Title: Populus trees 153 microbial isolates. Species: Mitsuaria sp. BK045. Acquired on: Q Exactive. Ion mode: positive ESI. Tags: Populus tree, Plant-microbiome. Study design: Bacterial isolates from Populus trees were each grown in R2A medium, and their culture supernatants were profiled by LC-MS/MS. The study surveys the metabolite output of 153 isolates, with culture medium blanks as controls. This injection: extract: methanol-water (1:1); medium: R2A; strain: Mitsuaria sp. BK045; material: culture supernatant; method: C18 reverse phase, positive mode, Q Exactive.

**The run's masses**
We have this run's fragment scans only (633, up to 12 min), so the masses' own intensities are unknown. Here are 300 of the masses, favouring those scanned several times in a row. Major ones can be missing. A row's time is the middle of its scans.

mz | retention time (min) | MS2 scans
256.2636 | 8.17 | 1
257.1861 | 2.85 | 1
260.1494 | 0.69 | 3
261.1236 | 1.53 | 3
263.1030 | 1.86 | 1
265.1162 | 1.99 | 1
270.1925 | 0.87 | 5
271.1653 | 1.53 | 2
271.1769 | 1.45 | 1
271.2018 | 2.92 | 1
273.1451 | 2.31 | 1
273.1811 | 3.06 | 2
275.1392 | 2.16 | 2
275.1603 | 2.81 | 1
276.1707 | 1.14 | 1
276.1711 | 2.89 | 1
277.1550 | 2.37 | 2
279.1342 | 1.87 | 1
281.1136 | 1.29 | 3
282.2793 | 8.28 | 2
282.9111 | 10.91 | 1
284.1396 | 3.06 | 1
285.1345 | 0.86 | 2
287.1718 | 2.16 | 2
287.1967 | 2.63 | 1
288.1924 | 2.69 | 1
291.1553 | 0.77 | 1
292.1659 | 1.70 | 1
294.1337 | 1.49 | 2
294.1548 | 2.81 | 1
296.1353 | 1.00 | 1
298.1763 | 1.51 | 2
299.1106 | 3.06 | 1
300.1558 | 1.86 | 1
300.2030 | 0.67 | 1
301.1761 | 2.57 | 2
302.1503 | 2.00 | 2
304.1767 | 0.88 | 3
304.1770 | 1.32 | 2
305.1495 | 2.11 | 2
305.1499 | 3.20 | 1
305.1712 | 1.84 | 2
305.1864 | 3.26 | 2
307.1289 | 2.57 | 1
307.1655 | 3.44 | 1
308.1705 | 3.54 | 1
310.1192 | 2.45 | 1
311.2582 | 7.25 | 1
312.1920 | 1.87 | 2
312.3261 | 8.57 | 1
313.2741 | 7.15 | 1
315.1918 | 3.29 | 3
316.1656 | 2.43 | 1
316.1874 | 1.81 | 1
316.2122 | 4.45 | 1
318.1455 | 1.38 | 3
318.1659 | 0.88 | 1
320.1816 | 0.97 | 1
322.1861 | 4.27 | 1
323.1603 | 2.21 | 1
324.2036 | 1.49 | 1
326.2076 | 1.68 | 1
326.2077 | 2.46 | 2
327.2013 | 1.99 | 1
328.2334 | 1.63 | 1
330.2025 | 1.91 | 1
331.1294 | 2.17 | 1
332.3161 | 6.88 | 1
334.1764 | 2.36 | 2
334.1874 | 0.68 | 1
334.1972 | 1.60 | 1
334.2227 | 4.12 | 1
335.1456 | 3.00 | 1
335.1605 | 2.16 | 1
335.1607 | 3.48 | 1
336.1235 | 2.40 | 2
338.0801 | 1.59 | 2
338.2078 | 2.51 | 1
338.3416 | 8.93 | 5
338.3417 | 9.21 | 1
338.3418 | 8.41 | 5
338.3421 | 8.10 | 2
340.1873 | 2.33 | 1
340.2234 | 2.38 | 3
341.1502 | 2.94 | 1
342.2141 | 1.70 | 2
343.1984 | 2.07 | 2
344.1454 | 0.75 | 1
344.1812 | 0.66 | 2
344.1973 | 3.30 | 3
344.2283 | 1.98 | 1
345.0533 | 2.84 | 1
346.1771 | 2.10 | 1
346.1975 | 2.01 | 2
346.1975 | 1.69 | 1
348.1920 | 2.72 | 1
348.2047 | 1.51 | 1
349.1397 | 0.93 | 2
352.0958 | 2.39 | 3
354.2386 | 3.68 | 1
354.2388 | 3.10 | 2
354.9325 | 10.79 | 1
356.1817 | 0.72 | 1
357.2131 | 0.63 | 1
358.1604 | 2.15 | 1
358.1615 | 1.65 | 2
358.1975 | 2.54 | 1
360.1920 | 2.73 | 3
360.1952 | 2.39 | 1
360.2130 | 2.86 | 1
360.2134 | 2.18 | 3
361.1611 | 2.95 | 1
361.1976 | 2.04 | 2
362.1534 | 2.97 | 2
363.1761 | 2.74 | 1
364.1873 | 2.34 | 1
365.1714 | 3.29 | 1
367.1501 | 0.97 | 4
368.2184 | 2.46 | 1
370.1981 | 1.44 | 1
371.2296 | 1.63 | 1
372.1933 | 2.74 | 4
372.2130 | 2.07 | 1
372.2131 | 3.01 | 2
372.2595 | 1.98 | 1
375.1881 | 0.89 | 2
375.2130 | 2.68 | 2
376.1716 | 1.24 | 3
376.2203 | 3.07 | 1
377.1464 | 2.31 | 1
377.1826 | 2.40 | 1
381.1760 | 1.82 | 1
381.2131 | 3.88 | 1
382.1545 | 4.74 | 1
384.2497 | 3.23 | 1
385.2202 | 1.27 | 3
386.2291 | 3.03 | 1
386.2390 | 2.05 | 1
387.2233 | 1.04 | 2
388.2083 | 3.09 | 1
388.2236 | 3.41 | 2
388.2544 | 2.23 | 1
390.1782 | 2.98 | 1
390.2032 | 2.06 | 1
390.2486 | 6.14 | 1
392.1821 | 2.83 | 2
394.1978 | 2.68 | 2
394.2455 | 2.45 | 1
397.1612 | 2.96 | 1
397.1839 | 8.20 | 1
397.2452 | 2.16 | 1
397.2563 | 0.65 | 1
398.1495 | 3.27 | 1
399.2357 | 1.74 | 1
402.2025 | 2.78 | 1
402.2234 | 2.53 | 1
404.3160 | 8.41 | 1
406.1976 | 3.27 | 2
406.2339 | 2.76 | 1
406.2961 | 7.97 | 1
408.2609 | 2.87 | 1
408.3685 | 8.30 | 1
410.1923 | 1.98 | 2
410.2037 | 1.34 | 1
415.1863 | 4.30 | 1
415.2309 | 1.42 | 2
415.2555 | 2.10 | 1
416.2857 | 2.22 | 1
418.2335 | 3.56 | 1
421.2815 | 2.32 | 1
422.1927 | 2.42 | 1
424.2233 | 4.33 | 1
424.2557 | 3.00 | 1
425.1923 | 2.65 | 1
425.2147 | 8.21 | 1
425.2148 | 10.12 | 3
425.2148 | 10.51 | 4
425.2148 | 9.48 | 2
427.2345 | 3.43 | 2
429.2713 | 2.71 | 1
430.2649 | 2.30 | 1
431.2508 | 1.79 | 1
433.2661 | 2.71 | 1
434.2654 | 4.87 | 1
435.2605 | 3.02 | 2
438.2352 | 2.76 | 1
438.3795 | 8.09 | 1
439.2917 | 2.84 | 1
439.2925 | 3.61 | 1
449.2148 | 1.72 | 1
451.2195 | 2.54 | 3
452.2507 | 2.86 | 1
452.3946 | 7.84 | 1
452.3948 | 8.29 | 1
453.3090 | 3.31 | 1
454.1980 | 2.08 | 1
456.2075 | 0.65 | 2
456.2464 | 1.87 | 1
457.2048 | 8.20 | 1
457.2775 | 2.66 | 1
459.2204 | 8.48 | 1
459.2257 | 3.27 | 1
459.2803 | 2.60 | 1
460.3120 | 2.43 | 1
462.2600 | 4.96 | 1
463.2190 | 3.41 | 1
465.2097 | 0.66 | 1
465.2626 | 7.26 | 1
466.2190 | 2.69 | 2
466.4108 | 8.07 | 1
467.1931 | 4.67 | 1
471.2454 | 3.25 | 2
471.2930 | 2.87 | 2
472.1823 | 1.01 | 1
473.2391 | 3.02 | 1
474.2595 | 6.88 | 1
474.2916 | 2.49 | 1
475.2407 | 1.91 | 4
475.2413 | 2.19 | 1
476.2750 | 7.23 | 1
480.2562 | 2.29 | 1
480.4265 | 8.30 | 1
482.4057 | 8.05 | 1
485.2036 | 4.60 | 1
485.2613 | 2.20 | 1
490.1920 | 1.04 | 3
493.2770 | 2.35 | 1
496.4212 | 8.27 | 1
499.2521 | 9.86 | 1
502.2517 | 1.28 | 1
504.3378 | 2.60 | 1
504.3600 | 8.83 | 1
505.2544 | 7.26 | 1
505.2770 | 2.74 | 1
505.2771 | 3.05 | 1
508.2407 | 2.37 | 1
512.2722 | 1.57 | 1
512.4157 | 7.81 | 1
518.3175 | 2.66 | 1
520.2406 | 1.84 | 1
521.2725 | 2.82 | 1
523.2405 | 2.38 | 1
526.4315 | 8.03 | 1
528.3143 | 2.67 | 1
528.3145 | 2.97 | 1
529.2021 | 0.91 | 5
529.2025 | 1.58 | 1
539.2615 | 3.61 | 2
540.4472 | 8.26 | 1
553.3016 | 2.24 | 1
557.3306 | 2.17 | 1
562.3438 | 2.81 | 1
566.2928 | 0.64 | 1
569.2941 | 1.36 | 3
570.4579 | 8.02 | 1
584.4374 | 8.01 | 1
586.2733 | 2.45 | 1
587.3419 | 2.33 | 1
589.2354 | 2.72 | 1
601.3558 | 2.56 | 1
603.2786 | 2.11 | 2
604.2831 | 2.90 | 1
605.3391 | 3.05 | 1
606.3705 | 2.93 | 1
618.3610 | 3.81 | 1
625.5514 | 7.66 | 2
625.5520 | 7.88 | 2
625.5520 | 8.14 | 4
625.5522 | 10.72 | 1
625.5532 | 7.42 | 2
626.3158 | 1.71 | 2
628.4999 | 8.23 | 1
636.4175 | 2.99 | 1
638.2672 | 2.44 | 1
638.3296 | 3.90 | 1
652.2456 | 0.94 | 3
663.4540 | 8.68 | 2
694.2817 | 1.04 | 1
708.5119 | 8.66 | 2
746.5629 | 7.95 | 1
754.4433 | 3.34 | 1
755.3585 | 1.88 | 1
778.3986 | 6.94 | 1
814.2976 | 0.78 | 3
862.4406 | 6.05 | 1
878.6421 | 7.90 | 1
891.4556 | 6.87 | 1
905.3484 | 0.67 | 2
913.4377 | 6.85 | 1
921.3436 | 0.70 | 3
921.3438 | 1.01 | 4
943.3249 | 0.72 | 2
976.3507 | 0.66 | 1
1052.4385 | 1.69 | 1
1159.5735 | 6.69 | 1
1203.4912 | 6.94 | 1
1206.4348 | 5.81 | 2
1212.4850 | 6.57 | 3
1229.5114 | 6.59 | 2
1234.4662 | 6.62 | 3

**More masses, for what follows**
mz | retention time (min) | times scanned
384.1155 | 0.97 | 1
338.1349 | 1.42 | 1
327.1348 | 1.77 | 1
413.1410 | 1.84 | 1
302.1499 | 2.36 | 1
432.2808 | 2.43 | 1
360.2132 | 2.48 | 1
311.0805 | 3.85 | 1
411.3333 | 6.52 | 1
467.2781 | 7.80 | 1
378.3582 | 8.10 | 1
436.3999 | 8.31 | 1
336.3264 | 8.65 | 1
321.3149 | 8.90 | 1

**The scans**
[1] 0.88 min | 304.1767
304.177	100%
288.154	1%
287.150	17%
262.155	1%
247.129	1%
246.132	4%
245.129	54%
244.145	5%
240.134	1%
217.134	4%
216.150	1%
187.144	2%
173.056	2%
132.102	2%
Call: Tentatively N=C(N)NCCCC1NC(=O)C(Cc2ccccc2)NC1=O or a related isomer (C15H21N5O2, [M+H]+). Estimated probability 0.65. Class: Carboxylic acids and derivatives.
Annotated peaks: 217.134 C13H17N2O+ (loss of C2H5N3O); 244.145 C14H18N3O+ (loss of CH4N2O); 245.129 C14H17N2O2+ (loss of CH5N3); 287.150 C15H19N4O2+ (loss of NH3); 304.177 C15H22N5O2+ (precursor)

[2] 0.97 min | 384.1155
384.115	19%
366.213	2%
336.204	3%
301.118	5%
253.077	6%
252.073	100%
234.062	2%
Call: [M+H]+ of C14H17N5O8. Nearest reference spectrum S-N6-succinyladenosine, C(C(=O)O)C(Nc1ncnc2c1ncn2C1OC(CO)C(O)C1O)C(=O)O; the fit is partial, so an isomer is as likely. Belongs to Purine nucleosides.
Annotated peaks: 234.062 C9H8N5O3+; 252.073 C9H10N5O4+; 384.115 C14H18N5O8+ (precursor)

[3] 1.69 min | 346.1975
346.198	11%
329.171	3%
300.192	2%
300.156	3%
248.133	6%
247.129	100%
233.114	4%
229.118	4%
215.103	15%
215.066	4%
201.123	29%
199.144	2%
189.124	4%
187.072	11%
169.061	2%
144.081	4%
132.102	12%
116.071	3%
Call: Tentatively Ile-Asp-Val, CCC(C)C(N)C(=O)NC(CC(=O)O)C(=O)NC(C(=O)O)C(C)C or a related isomer (C15H27N3O6, [M+H]+). Estimated probability 0.51. Class: Polypeptides.
Annotated peaks: 132.102 C6H14NO2+; 187.072 C7H11N2O4+; 201.123 C9H17N2O3+; 215.066 C8H11N2O5+; 215.103 C9H15N2O4+; 229.118 C10H17N2O4+; 247.129 C10H19N2O5+ (loss of C5H9NO); 346.198 C15H28N3O6+ (precursor)

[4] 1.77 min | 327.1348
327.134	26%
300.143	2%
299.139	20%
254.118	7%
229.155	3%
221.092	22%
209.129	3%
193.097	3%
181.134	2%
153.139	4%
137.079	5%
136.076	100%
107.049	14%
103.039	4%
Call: Tentatively O=C1NC(Cc2ccc(O)cc2)C(=O)NC1Cc1ccc(O)cc1 or a related isomer (C18H18N2O4, [M+H]+). Estimated probability 0.68.
Annotated peaks: 103.039 C4H7O3+; 107.049 C7H7O+; 136.076 C8H10NO+; 221.092 C11H13N2O3+; 254.118 C16H16NO2+ (loss of C2H3NO2); 299.139 C17H19N2O3+ (loss of CO); 327.134 C18H19N2O4+ (precursor)

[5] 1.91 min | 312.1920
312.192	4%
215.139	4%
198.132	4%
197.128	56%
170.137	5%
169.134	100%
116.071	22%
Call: Tentatively Pro-Val-Pro, CC(C)C(NC(=O)C1CCCN1)C(=O)N1CCCC1C(=O)O or a related isomer (C15H25N3O4, [M+H]+). Estimated probability 0.52. Class: Carboxylic acids and derivatives.
Possible structures for C15H25N3O4 [M+H]+ (probability): 0.30 Pro-Val-Pro, CC(C)C(NC(=O)C1CCCN1)C(=O)N1CCCC1C(=O)O; 0.11 Val-pro-pro, CC(C)C(N)C(=O)N1CCCC1C(=O)N1CCCC1C(=O)O; 0.59 something else
Annotated peaks: 116.071 C5H10NO2+; 169.134 C9H17N2O+; 197.128 C10H17N2O2+; 312.192 C15H26N3O4+ (precursor)

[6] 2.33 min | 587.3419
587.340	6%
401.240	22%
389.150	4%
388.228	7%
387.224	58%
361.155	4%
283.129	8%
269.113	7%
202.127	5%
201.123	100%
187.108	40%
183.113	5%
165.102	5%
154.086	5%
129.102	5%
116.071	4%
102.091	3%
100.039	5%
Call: Tentative: desmethylenylnocardamine (C26H46N6O9, [M+H]+), O=C1CCC(=O)N(O)CCCCCNC(=O)CCC(=O)N(O)CCCCNC(=O)CCC(=O)N(O)CCCCCN1, or a close isomer.
Annotated peaks: 100.039 C4H6NO2+; 102.091 C5H12NO+; 154.086 C8H12NO2+; 165.102 C9H13N2O+; 183.113 C9H15N2O2+; 187.108 C8H15N2O3+; 201.123 C9H17N2O3+; 269.113 C12H17N2O5+; 283.129 C13H19N2O5+; 387.224 C17H31N4O6+; 401.240 C18H33N4O6+; 587.340 C26H47N6O9+ (precursor)

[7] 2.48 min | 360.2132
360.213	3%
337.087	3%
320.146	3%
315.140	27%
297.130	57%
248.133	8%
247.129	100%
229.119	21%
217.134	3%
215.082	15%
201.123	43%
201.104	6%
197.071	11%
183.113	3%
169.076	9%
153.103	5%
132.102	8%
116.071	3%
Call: Tentatively Leu-Asp-Ile, CCC(C)C(NC(=O)C(CC(=O)O)NC(=O)C(N)CC(C)C)C(=O)O or a related isomer (C16H29N3O6, [M+H]+). Estimated probability 0.50.
Annotated peaks: 132.102 C6H14NO2+; 153.103 C8H13N2O+; 169.076 C11H9N2+; 197.071 C12H9N2O+; 201.123 C9H17N2O3+; 229.119 C10H17N2O4+; 247.129 C10H19N2O5+; 360.213 C16H30N3O6+ (precursor)

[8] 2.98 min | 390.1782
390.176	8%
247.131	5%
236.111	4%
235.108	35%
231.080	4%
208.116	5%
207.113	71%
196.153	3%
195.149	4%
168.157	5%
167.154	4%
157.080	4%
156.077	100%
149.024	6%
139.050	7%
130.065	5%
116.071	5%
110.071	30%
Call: Tentatively NC(CO)C(=O)NC(Cc1ccccc1)C(=O)NC(Cc1cnc[nH]1)C(=O)O or a related isomer (C18H23N5O5, [M+H]+). Estimated probability 0.51. Class: Polypeptides.
Possible structures for C18H23N5O5 [M+H]+ (probability): 0.18 NC(CO)C(=O)NC(Cc1ccccc1)C(=O)NC(Cc1cnc[nH]1)C(=O)O; 0.82 something else
Annotated peaks: 110.071 C5H8N3+; 116.071 C5H10NO2+; 130.065 C9H8N+; 139.050 C6H7N2O2+; 149.024 C8H5O3+; 156.077 C6H10N3O2+; 167.154 C10H19N2+; 195.149 C11H19N2O+; 207.113 C11H15N2O2+; 235.108 C12H15N2O3+; 390.176 C18H24N5O5+ (precursor)

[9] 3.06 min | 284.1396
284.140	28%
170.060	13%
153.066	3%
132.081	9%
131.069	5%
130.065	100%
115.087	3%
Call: Neutral formula C16H17N3O2 ([M+H]+); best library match cyclo(L-Trp-L-Pro), SMILES O=C1NC(Cc2c[nH]c3ccccc23)C(=O)N2CCCC12.
Annotated peaks: 115.087 C5H11N2O+; 130.065 C9H8N+ indolylmethyl (quinolinium); 132.081 C9H10N+ (piece *Cc1c[nH]c2ccccc12); 153.066 C7H9N2O2+ (piece *C1NC(=O)C2CCCN2C1=O); 170.060 C11H8NO+; 284.140 C16H18N3O2+ (precursor)

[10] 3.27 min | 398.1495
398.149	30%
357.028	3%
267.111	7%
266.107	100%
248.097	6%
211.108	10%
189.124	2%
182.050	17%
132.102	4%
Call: Tentatively 2-Methylthioribosyl-trans-zeatin, CSc1nc(NCC=C(C)CO)c2ncn(C3OC(CO)C(O)C3O)c2n1 (C16H23N5O5S, [M+H]+). Estimated probability 0.69.
Possible structures for C16H23N5O5S [M+H]+ (probability): 0.69 2-Methylthioribosyl-trans-zeatin, CSc1nc(NCC=C(C)CO)c2ncn(C3OC(CO)C(O)C3O)c2n1; 0.31 something else
Annotated peaks: 132.102 C6H14NO2+; 182.050 C6H8N5S+; 211.108 C10H15N2O3+; 248.097 C11H14N5S+; 266.107 C11H16N5OS+; 398.149 C16H24N5O5S+ (precursor)

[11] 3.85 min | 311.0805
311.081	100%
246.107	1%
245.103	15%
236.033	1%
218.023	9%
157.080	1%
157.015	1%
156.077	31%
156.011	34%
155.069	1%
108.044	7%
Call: Level 2: Sulfadimethoxine | C12H14N4O4S | [M+H]+ | COc1cc(NS(=O)(=O)c2ccc(N)cc2)nc(OC)n1. (Benzenoids > Benzene and substituted derivatives).
Annotated peaks: 108.044 C6H6NO+; 156.011 C6H6NO2S+ (piece *S(=O)(=O)c1ccc(N)cc1); 156.077 C6H10N3O2+ (piece *Nc1cc(OC)nc(OC)n1); 218.023 C6H8N3O4S+ (piece *S(=O)(=O)Nc1cc(OC)nc(OC)n1); 245.103 C12H13N4O2+ (loss of H2O2S); 311.081 C12H15N4O4S+ (precursor)

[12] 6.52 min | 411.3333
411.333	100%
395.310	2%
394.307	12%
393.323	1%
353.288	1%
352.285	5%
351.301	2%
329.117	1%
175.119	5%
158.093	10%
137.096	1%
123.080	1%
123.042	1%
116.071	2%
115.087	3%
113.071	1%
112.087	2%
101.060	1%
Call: Tentatively the lipid FA 16:1 amide of arginine (C22H42N4O3, [M+H]+). Estimated probability 0.64.
Annotated peaks: 101.060 C5H9O2+; 112.087 C5H10N3+; 113.071 C5H9N2O+; 115.087 C5H11N2O+; 116.071 C5H10NO2+; 123.080 C8H11O+; 137.096 C9H13O+; 158.093 C6H12N3O2+; 175.119 C6H15N4O2+; 351.301 C21H39N2O2+ (loss of CH4N2O); 352.285 C21H38NO3+ (loss of CH5N3); 393.323 C22H41N4O2+ (loss of H2O); 394.307 C22H40N3O3+ (loss of NH3); 411.333 C22H43N4O3+ (precursor)

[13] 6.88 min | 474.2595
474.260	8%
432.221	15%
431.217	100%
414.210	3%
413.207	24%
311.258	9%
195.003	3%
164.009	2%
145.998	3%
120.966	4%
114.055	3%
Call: Tentatively the lipid LPE 16:1 (C21H42NO7P, [M+Na]+). Estimated probability 0.52.
Annotated peaks: 311.258 C19H35O3+; 413.207 C19H35NaO6P+ (loss of C2H7NO); 431.217 C19H37NaO7P+ (loss of C2H5N); 474.260 C21H42NNaO7P+ (precursor)

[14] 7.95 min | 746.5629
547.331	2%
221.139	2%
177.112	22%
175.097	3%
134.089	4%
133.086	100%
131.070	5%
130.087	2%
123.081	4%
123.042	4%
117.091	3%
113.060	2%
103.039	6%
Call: Tentatively CCCCCCCCCCCCCOCCOCCOCCOCCOCCOCCOCCOCCOCCOCCOCCOCCO or a related isomer (C37H76O13, [M+NH4]+). Estimated probability 0.51. Class: Organooxygen compounds.
Possible structures for C37H76O13 [M+NH4]+ (probability): 0.35 CCCCCCCCCCCCCOCCOCCOCCOCCOCCOCCOCCOCCOCCOCCOCCOCCO; 0.06 CC(C)CCCCCCCCCCOCCOCCOCCOCCOCCOCCOCCOCCOCCOCCOCCOCCO; 0.59 something else
Annotated peaks: 103.039 C4H7O3+; 131.070 C6H11O3+; 133.086 C6H13O3+; 177.112 C8H17O4+

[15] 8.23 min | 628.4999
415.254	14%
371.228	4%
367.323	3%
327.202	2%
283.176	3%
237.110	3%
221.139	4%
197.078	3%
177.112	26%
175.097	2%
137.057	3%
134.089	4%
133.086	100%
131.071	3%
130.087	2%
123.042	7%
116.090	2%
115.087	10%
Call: Tentatively CCCCCCCCCCCCCCOCCOCCOCCOCCOCCOCCOCCOCCOCCO or a related isomer (C32H66O10, [M+NH4]+). Estimated probability 0.50. Class: Organooxygen compounds.
Annotated peaks: 133.086 C6H13O3+; 177.112 C8H17O4+; 221.139 C10H21O5+; 415.254 C18H39O10+

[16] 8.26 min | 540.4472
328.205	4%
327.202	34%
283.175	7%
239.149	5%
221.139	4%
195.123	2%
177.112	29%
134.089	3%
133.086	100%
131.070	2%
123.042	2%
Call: Tentatively CCCCCCCCCCCCCCOCCOCCOCCOCCOCCOCCOCCO or a related isomer (C28H58O8, [M+NH4]+). Estimated probability 0.51. Class: Organooxygen compounds.
Annotated peaks: 239.149 C10H23O6+; 283.175 C12H27O7+; 327.202 C14H31O8+

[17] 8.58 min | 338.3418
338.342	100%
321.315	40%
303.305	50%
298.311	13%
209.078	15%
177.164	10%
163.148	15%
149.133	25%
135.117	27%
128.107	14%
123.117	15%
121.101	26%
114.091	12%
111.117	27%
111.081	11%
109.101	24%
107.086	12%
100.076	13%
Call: Tentative: FA 22:1 amide (C22H43NO, [M+H]+). Class: fatty acid amide.
Annotated peaks: 109.101 C8H13+; 111.117 C8H15+; 114.091 C6H12NO+; 121.101 C9H13+; 123.117 C9H15+; 128.107 C7H14NO+; 135.117 C10H15+; 149.133 C11H17+; 163.148 C12H19+; 177.164 C13H21+; 303.305 C22H39+ (loss of H2O + NH3); 321.315 C22H41O+ (loss of NH3); 338.342 C22H44NO+ (precursor)

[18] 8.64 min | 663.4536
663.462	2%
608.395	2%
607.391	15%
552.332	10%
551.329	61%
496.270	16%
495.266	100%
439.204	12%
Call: Putatively Tris(2,4-di-tert-butylphenyl)phosphate (C42H63O4P, [M+H]+): CC(C)(C)c1cc(C(C)(C)C)ccc1OP(=O)(Oc1ccc(C(C)(C)C)cc1C(C)(C)C)Oc1ccc(C(C)(C)C)cc1C(C)(C)C. Class: Organic phosphoric acids and derivatives.
Annotated peaks: 439.204 C26H32O4P+; 495.266 C30H40O4P+; 551.329 C34H48O4P+; 607.391 C38H56O4P+ (loss of C4H8); 663.462 C42H64O4P+ (precursor)

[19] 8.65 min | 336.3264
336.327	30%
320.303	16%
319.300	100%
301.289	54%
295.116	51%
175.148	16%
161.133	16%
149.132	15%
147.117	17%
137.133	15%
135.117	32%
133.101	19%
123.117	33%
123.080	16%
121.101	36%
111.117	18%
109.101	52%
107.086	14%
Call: Probably FA 22:2 amide, C22H41NO, as [M+H]+. Estimated probability 0.83.
Annotated peaks: 107.086 C8H11+; 109.101 C8H13+; 111.117 C8H15+; 121.101 C9H13+; 123.080 C8H11O+; 123.117 C9H15+; 133.101 C10H13+; 135.117 C10H15+; 137.133 C10H17+; 147.117 C11H15+; 149.132 C11H17+; 161.133 C12H17+; 175.148 C13H19+; 301.289 C22H37+ (loss of H2O + NH3); 319.300 C22H39O+ (loss of NH3); 336.327 C22H42NO+ (precursor)

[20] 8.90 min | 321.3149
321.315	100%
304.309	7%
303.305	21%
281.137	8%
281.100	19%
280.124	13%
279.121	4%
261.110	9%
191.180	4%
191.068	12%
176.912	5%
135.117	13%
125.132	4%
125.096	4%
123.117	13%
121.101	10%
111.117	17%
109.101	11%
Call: Tentatively the lipid FA 22:1 (C22H42O2, [M+H-H2O]+). Estimated probability 0.55.
Annotated peaks: 109.101 C8H13+; 111.117 C8H15+; 121.101 C9H13+; 123.117 C9H15+; 125.096 C8H13O+; 125.132 C9H17+; 135.117 C10H15+; 191.180 C14H23+; 303.305 C22H39+ (loss of H2O); 321.315 C22H41O+ (precursor)

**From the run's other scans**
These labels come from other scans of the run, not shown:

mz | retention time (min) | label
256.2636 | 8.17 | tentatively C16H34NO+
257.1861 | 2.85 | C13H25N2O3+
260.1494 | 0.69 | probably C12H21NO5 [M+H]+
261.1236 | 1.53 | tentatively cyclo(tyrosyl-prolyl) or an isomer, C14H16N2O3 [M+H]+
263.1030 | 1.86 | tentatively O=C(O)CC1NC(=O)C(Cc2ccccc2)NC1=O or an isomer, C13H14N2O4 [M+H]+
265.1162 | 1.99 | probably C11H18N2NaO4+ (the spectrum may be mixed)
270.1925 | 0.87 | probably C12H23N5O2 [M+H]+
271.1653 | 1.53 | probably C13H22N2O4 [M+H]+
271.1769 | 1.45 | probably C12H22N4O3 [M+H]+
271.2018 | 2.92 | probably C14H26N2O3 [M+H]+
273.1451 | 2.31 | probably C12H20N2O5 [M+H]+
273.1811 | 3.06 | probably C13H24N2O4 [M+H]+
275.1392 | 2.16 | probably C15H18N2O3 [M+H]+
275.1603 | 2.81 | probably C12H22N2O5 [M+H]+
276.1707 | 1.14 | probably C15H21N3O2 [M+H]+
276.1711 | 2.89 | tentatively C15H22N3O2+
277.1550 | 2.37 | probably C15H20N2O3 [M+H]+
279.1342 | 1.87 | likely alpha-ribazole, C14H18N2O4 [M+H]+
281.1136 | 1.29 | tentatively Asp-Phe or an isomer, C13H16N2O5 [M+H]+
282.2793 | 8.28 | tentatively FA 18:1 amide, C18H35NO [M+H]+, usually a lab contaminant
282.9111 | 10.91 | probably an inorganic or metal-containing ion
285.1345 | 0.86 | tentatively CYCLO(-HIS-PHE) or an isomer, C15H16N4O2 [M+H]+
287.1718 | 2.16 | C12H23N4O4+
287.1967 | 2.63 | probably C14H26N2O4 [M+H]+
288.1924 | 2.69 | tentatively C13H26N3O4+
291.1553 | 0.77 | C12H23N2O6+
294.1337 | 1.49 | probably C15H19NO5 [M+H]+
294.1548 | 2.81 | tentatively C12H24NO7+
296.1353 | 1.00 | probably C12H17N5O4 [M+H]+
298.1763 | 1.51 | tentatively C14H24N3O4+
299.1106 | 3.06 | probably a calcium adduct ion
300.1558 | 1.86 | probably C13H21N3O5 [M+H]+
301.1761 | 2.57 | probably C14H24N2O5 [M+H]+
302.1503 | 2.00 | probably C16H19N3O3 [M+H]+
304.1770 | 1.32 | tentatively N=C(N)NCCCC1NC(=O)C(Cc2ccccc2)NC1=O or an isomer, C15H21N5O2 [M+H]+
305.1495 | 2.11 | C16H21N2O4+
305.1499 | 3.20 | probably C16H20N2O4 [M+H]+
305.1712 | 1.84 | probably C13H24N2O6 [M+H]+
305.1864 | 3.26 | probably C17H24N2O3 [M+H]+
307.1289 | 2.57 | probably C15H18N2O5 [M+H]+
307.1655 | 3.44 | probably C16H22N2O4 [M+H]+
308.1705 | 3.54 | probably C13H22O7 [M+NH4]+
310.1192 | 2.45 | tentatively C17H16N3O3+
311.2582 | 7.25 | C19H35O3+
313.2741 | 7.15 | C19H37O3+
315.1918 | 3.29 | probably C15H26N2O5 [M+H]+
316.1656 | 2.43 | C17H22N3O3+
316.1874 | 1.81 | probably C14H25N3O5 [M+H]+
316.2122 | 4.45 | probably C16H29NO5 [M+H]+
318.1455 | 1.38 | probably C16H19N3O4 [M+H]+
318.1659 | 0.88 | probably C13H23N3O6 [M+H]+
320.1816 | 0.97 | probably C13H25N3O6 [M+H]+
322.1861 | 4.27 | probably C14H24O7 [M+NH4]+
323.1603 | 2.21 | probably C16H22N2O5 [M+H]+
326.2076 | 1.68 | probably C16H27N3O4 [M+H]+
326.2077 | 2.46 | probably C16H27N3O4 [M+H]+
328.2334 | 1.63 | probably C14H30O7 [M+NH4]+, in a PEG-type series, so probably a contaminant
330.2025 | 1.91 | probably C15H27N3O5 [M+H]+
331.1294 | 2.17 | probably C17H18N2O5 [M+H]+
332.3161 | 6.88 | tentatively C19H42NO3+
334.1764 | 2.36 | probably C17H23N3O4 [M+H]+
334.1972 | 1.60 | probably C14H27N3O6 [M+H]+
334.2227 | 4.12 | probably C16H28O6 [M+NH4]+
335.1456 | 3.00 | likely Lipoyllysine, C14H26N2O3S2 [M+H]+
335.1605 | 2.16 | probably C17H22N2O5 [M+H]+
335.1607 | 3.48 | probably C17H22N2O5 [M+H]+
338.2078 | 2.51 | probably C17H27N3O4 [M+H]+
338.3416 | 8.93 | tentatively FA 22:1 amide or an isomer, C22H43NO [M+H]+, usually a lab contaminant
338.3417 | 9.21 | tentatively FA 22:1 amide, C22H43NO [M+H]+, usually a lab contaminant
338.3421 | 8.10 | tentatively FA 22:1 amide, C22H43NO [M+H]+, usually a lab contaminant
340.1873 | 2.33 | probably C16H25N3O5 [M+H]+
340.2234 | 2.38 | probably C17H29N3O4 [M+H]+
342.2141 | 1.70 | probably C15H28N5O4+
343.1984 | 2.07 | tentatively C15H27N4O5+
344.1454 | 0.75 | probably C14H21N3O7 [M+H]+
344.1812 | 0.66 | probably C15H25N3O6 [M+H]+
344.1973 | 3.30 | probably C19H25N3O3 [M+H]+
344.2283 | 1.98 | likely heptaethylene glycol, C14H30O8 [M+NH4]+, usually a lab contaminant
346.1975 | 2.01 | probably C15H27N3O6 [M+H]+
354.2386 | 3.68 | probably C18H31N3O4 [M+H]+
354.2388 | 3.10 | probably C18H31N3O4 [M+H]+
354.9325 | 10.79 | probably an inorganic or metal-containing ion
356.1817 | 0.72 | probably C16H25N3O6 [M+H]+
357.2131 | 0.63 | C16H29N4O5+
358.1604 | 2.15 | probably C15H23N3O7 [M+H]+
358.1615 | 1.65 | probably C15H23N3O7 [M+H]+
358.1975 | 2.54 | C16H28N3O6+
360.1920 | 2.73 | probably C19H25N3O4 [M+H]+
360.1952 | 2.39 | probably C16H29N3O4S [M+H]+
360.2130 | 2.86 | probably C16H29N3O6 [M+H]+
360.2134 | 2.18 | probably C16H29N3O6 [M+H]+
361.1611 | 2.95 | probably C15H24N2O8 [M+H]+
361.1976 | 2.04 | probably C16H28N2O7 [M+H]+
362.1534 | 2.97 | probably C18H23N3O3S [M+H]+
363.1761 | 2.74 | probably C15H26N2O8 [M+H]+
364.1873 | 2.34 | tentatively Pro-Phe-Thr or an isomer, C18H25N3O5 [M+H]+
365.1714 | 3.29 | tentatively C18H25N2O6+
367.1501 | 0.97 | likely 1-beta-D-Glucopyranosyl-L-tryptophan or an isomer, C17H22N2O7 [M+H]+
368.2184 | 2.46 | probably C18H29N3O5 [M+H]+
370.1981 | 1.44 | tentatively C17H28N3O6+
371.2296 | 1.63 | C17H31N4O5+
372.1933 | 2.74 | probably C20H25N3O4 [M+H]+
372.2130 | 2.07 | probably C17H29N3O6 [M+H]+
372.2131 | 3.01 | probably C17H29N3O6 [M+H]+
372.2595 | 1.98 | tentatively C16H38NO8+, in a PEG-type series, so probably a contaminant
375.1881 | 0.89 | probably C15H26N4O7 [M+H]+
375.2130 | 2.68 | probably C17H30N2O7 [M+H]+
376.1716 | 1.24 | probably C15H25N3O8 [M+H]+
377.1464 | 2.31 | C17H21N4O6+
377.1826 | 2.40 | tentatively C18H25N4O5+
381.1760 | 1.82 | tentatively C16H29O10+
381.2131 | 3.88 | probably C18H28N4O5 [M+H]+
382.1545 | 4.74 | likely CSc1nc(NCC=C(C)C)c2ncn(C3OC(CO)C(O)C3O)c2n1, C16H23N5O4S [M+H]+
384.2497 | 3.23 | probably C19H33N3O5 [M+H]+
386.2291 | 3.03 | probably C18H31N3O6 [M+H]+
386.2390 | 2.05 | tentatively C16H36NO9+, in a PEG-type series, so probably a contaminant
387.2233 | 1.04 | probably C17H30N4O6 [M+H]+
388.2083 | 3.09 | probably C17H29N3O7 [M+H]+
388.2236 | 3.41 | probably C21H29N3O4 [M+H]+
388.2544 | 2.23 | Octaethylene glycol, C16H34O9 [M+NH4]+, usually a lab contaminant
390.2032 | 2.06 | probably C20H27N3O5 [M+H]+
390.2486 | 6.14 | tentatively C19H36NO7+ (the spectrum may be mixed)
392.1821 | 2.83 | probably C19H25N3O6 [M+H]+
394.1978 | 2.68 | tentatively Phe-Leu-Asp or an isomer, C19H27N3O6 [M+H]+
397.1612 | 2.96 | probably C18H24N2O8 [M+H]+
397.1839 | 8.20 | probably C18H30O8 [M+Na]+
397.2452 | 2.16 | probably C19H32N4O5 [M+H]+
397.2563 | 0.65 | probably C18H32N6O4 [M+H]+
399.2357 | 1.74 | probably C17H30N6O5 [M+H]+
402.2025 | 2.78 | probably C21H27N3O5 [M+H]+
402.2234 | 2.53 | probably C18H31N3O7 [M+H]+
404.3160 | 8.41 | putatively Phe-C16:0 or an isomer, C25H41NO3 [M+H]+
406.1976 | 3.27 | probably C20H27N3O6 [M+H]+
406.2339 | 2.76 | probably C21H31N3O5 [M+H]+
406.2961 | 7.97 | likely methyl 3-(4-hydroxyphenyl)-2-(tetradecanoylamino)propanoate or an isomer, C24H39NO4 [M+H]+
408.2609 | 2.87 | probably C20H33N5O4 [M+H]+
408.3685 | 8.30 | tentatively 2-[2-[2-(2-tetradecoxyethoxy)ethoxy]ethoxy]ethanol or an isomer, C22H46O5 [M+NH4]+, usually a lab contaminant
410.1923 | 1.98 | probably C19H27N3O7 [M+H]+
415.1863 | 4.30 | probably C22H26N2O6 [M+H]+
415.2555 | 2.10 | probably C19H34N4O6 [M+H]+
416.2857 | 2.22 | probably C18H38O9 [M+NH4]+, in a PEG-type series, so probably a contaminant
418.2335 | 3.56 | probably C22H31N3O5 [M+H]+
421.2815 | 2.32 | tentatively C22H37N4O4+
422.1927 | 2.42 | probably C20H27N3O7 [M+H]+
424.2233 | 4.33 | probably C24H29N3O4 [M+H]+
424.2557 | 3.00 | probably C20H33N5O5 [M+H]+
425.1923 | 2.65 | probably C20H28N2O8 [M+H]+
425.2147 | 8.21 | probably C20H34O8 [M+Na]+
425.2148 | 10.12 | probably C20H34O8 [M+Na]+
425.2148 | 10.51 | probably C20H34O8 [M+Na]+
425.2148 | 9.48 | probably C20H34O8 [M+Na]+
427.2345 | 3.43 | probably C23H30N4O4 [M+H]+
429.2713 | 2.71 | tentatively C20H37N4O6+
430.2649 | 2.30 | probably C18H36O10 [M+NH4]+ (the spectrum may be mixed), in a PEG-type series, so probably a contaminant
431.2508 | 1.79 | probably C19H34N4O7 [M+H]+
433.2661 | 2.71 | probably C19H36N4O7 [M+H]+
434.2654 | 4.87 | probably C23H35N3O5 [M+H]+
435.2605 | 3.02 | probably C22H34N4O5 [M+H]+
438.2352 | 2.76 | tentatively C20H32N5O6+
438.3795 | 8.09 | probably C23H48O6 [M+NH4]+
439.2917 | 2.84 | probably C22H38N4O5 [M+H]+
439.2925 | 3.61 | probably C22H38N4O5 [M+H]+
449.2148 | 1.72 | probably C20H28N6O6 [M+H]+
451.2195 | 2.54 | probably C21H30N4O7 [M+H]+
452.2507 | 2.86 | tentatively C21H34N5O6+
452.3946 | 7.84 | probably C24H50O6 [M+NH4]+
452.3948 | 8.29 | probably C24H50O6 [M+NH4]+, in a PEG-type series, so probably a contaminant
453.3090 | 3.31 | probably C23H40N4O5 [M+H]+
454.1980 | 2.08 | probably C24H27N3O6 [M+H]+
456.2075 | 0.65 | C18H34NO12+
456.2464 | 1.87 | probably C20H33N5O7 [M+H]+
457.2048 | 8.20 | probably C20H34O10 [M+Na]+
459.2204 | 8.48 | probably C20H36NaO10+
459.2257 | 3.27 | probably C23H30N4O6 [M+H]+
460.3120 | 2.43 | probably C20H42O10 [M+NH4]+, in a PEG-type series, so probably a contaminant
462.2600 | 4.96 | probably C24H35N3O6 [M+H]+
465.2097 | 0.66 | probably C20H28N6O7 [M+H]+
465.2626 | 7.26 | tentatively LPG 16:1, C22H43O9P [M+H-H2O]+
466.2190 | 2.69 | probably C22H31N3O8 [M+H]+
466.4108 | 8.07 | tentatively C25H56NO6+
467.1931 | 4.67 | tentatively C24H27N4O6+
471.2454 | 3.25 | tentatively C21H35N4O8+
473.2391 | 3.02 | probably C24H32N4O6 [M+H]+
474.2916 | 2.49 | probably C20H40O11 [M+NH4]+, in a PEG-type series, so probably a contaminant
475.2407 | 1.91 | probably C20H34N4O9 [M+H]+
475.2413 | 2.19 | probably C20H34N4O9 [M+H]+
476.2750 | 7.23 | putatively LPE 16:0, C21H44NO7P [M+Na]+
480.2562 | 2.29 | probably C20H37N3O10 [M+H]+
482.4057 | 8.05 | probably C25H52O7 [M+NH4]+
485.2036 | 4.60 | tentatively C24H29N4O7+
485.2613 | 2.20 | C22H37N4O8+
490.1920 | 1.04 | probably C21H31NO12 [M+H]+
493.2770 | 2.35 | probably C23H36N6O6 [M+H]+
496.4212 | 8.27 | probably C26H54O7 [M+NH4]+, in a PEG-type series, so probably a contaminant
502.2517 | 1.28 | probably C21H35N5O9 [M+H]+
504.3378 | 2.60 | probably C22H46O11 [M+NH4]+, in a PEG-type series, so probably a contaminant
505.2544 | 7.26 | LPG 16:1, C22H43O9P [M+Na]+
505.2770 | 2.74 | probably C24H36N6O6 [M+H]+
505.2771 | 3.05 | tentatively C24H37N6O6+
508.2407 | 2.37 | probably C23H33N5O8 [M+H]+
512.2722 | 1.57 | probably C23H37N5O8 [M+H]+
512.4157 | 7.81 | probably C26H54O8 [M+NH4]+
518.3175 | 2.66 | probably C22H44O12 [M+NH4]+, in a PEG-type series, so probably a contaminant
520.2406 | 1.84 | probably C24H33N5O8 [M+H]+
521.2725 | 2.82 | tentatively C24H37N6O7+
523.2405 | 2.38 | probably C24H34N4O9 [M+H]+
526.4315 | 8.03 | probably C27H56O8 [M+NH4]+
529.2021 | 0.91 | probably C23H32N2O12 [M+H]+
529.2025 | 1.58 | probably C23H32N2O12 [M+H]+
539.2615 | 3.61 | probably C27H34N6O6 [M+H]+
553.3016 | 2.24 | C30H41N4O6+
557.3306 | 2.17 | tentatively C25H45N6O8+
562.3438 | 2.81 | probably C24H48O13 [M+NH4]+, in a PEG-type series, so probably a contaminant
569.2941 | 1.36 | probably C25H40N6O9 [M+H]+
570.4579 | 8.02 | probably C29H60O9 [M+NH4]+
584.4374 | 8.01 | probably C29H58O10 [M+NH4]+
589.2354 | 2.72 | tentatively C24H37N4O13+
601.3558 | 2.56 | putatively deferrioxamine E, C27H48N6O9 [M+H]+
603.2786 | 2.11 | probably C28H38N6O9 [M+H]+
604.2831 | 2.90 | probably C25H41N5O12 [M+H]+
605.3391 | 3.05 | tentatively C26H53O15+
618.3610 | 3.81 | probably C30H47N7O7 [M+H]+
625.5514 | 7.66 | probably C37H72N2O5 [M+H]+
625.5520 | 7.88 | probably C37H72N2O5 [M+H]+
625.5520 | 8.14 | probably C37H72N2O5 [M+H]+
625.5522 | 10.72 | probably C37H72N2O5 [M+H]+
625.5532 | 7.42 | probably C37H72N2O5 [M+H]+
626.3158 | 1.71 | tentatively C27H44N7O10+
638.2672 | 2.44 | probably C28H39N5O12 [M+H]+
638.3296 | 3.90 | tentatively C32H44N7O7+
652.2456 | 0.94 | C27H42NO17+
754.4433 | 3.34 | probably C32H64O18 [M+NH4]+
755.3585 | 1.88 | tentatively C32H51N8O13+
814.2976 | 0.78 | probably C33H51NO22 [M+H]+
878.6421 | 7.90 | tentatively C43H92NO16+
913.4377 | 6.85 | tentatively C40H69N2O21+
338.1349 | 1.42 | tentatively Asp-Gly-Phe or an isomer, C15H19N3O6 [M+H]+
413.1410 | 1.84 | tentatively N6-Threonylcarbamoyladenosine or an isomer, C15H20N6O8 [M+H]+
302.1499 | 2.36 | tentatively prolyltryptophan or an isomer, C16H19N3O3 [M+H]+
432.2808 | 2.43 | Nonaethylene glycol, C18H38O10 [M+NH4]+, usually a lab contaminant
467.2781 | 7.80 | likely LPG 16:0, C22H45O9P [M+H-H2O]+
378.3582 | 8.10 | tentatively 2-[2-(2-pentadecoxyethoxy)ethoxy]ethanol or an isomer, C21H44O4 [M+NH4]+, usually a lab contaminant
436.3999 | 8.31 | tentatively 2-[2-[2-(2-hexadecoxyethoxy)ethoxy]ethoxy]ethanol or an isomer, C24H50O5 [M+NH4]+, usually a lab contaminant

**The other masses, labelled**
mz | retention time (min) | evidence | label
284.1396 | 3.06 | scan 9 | putatively cyclo(L-Trp-L-Pro), C16H17N3O2 [M+H]+
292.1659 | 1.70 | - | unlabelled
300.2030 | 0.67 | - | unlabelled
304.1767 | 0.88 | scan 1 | tentatively N=C(N)NCCCC1NC(=O)C(Cc2ccccc2)NC1=O or an isomer, C15H21N5O2 [M+H]+
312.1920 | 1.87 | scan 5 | tentatively Pro-Val-Pro or an isomer, C15H25N3O4 [M+H]+
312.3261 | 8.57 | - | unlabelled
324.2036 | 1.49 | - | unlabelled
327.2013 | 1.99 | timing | probably [M+H]+ of the molecule that gives 344.2283 (likely heptaethylene glycol), usually a lab contaminant
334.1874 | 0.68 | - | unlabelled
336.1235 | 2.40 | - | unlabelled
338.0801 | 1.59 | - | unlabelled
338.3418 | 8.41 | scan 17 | tentatively FA 22:1 amide or an isomer, C22H43NO [M+H]+, usually a lab contaminant
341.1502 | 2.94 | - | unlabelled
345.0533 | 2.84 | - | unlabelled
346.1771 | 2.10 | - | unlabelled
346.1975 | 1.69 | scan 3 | tentatively Ile-Asp-Val or an isomer, C15H27N3O6 [M+H]+
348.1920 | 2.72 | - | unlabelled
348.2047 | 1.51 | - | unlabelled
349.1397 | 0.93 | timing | probably [M+H-H2O]+ of the molecule that gives 367.1501 (likely 1-beta-D-Glucopyranosyl-L-tryptophan or an isomer)
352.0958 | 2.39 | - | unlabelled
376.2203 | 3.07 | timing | probably [M+Na]+ of the molecule that gives 354.2388 (C18H31N3O4)
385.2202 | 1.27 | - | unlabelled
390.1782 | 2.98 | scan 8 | tentatively NC(CO)C(=O)NC(Cc1ccccc1)C(=O)NC(Cc1cnc[nH]1)C(=O)O or an isomer, C18H23N5O5 [M+H]+
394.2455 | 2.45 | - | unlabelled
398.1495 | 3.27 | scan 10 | tentatively 2-Methylthioribosyl-trans-zeatin, C16H23N5O5S [M+H]+
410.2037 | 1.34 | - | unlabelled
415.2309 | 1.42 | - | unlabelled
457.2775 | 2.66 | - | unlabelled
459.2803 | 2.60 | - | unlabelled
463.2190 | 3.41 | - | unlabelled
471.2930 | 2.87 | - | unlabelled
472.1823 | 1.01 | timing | probably [M+H-H2O]+ of the molecule that gives 490.1920 (C21H31NO12)
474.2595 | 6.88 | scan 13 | tentatively LPE 16:1, C21H42NO7P [M+Na]+
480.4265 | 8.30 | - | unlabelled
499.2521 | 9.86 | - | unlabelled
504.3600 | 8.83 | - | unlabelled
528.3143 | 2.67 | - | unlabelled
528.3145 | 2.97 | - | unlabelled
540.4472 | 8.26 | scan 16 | tentatively CCCCCCCCCCCCCCOCCOCCOCCOCCOCCOCCOCCO or an isomer, C28H58O8 [M+NH4]+, usually a lab contaminant
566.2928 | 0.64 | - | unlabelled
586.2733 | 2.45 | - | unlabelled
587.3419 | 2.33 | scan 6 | tentatively desmethylenylnocardamine or an isomer, C26H46N6O9 [M+H]+
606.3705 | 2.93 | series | likely an ethoxylated polymer, in a series with steps of C2H4O
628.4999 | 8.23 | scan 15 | tentatively CCCCCCCCCCCCCCOCCOCCOCCOCCOCCOCCOCCOCCOCCO or an isomer, C32H66O10 [M+NH4]+, usually a lab contaminant
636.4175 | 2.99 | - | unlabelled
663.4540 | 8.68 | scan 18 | putatively Tris(2,4-di-tert-butylphenyl)phosphate, C42H63O4P [M+H]+, usually a lab contaminant
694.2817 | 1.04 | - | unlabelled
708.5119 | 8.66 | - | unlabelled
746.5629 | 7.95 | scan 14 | tentatively CCCCCCCCCCCCCOCCOCCOCCOCCOCCOCCOCCOCCOCCOCCOCCOCCO or an isomer, C37H76O13 [M+NH4]+, usually a lab contaminant
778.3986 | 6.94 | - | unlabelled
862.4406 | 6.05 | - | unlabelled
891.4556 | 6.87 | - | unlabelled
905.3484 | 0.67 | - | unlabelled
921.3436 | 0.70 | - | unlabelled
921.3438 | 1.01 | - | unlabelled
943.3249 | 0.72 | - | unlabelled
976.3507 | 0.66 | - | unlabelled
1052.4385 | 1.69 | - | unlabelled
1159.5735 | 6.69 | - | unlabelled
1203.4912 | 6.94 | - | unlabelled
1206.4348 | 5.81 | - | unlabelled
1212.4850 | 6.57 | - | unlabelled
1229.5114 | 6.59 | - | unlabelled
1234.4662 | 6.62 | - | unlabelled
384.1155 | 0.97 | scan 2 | tentatively S-N6-succinyladenosine or an isomer, C14H17N5O8 [M+H]+
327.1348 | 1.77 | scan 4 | tentatively O=C1NC(Cc2ccc(O)cc2)C(=O)NC1Cc1ccc(O)cc1 or an isomer, C18H18N2O4 [M+H]+
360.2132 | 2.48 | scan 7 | tentatively Leu-Asp-Ile or an isomer, C16H29N3O6 [M+H]+
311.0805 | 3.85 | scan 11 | putatively Sulfadimethoxine, C12H14N4O4S [M+H]+, often an added standard
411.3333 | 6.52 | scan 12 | tentatively FA 16:1 amide of arginine, C22H42N4O3 [M+H]+
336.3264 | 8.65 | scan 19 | likely FA 22:2 amide, C22H41NO [M+H]+, usually a lab contaminant
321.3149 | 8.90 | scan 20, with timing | tentatively FA 22:1, C22H42O2 [M+H-H2O]+, though it may just be [M+H-NH3]+ of the molecule that gives 338.3416 (tentatively FA 22:1 amide or an isomer), usually a lab contaminant

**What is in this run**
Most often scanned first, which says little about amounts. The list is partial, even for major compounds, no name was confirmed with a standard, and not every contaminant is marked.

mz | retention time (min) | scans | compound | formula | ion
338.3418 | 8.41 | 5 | tentatively FA 22:1 amide or an isomer, usually a lab contaminant | C22H43NO | [M+H]+
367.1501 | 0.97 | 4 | likely 1-beta-D-Glucopyranosyl-L-tryptophan or an isomer | C17H22N2O7 | [M+H]+
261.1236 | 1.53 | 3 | tentatively cyclo(tyrosyl-prolyl) or an isomer | C14H16N2O3 | [M+H]+
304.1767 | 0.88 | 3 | tentatively N=C(N)NCCCC1NC(=O)C(Cc2ccccc2)NC1=O or an isomer | C15H21N5O2 | [M+H]+
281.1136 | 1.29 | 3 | tentatively Asp-Phe or an isomer | C13H16N2O5 | [M+H]+
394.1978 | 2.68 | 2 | tentatively Phe-Leu-Asp or an isomer | C19H27N3O6 | [M+H]+
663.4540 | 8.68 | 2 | putatively Tris(2,4-di-tert-butylphenyl)phosphate, usually a lab contaminant | C42H63O4P | [M+H]+
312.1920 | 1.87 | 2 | tentatively Pro-Val-Pro or an isomer | C15H25N3O4 | [M+H]+
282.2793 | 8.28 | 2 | tentatively FA 18:1 amide, usually a lab contaminant | C18H35NO | [M+H]+
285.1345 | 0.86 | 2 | tentatively CYCLO(-HIS-PHE) or an isomer | C15H16N4O2 | [M+H]+
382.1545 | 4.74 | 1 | likely CSc1nc(NCC=C(C)C)c2ncn(C3OC(CO)C(O)C3O)c2n1 | C16H23N5O4S | [M+H]+
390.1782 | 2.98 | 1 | tentatively NC(CO)C(=O)NC(Cc1ccccc1)C(=O)NC(Cc1cnc[nH]1)C(=O)O or an isomer | C18H23N5O5 | [M+H]+
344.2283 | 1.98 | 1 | likely heptaethylene glycol, usually a lab contaminant | C14H30O8 | [M+NH4]+
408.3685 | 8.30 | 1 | tentatively 2-[2-[2-(2-tetradecoxyethoxy)ethoxy]ethoxy]ethanol or an isomer, usually a lab contaminant | C22H46O5 | [M+NH4]+
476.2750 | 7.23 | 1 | putatively LPE 16:0 | C21H44NO7P | [M+Na]+
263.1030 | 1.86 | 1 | tentatively O=C(O)CC1NC(=O)C(Cc2ccccc2)NC1=O or an isomer | C13H14N2O4 | [M+H]+
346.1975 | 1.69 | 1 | tentatively Ile-Asp-Val or an isomer | C15H27N3O6 | [M+H]+
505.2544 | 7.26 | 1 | LPG 16:1 | C22H43O9P | [M+Na]+
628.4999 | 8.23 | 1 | tentatively CCCCCCCCCCCCCCOCCOCCOCCOCCOCCOCCOCCOCCOCCO or an isomer, usually a lab contaminant | C32H66O10 | [M+NH4]+
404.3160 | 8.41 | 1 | putatively Phe-C16:0 or an isomer | C25H41NO3 | [M+H]+
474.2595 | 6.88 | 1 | tentatively LPE 16:1 | C21H42NO7P | [M+Na]+
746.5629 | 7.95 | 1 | tentatively CCCCCCCCCCCCCOCCOCCOCCOCCOCCOCCOCCOCCOCCOCCOCCOCCO or an isomer, usually a lab contaminant | C37H76O13 | [M+NH4]+
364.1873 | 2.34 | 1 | tentatively Pro-Phe-Thr or an isomer | C18H25N3O5 | [M+H]+
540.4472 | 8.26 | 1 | tentatively CCCCCCCCCCCCCCOCCOCCOCCOCCOCCOCCOCCO or an isomer, usually a lab contaminant | C28H58O8 | [M+NH4]+
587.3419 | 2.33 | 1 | tentatively desmethylenylnocardamine or an isomer | C26H46N6O9 | [M+H]+
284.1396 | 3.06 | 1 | putatively cyclo(L-Trp-L-Pro) | C16H17N3O2 | [M+H]+
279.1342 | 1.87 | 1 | likely alpha-ribazole | C14H18N2O4 | [M+H]+
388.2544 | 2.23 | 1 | Octaethylene glycol, usually a lab contaminant | C16H34O9 | [M+NH4]+
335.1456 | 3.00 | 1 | likely Lipoyllysine | C14H26N2O3S2 | [M+H]+
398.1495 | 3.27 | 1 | tentatively 2-Methylthioribosyl-trans-zeatin | C16H23N5O5S | [M+H]+
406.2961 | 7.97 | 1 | likely methyl 3-(4-hydroxyphenyl)-2-(tetradecanoylamino)propanoate or an isomer | C24H39NO4 | [M+H]+
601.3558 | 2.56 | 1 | putatively deferrioxamine E | C27H48N6O9 | [M+H]+
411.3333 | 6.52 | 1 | tentatively FA 16:1 amide of arginine | C22H42N4O3 | [M+H]+
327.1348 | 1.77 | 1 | tentatively O=C1NC(Cc2ccc(O)cc2)C(=O)NC1Cc1ccc(O)cc1 or an isomer | C18H18N2O4 | [M+H]+
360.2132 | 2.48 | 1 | tentatively Leu-Asp-Ile or an isomer | C16H29N3O6 | [M+H]+
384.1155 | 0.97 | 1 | tentatively S-N6-succinyladenosine or an isomer | C14H17N5O8 | [M+H]+
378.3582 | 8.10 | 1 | tentatively 2-[2-(2-pentadecoxyethoxy)ethoxy]ethanol or an isomer, usually a lab contaminant | C21H44O4 | [M+NH4]+
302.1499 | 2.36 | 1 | tentatively prolyltryptophan or an isomer | C16H19N3O3 | [M+H]+
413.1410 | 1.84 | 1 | tentatively N6-Threonylcarbamoyladenosine or an isomer | C15H20N6O8 | [M+H]+
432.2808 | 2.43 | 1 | Nonaethylene glycol, usually a lab contaminant | C18H38O10 | [M+NH4]+
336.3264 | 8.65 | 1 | likely FA 22:2 amide, usually a lab contaminant | C22H41NO | [M+H]+
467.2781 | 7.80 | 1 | likely LPG 16:0 | C22H45O9P | [M+H-H2O]+
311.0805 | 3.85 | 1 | putatively Sulfadimethoxine, often an added standard | C12H14N4O4S | [M+H]+
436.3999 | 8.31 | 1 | tentatively 2-[2-[2-(2-hexadecoxyethoxy)ethoxy]ethoxy]ethanol or an isomer, usually a lab contaminant | C24H50O5 | [M+NH4]+
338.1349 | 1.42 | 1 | tentatively Asp-Gly-Phe or an isomer | C15H19N3O6 | [M+H]+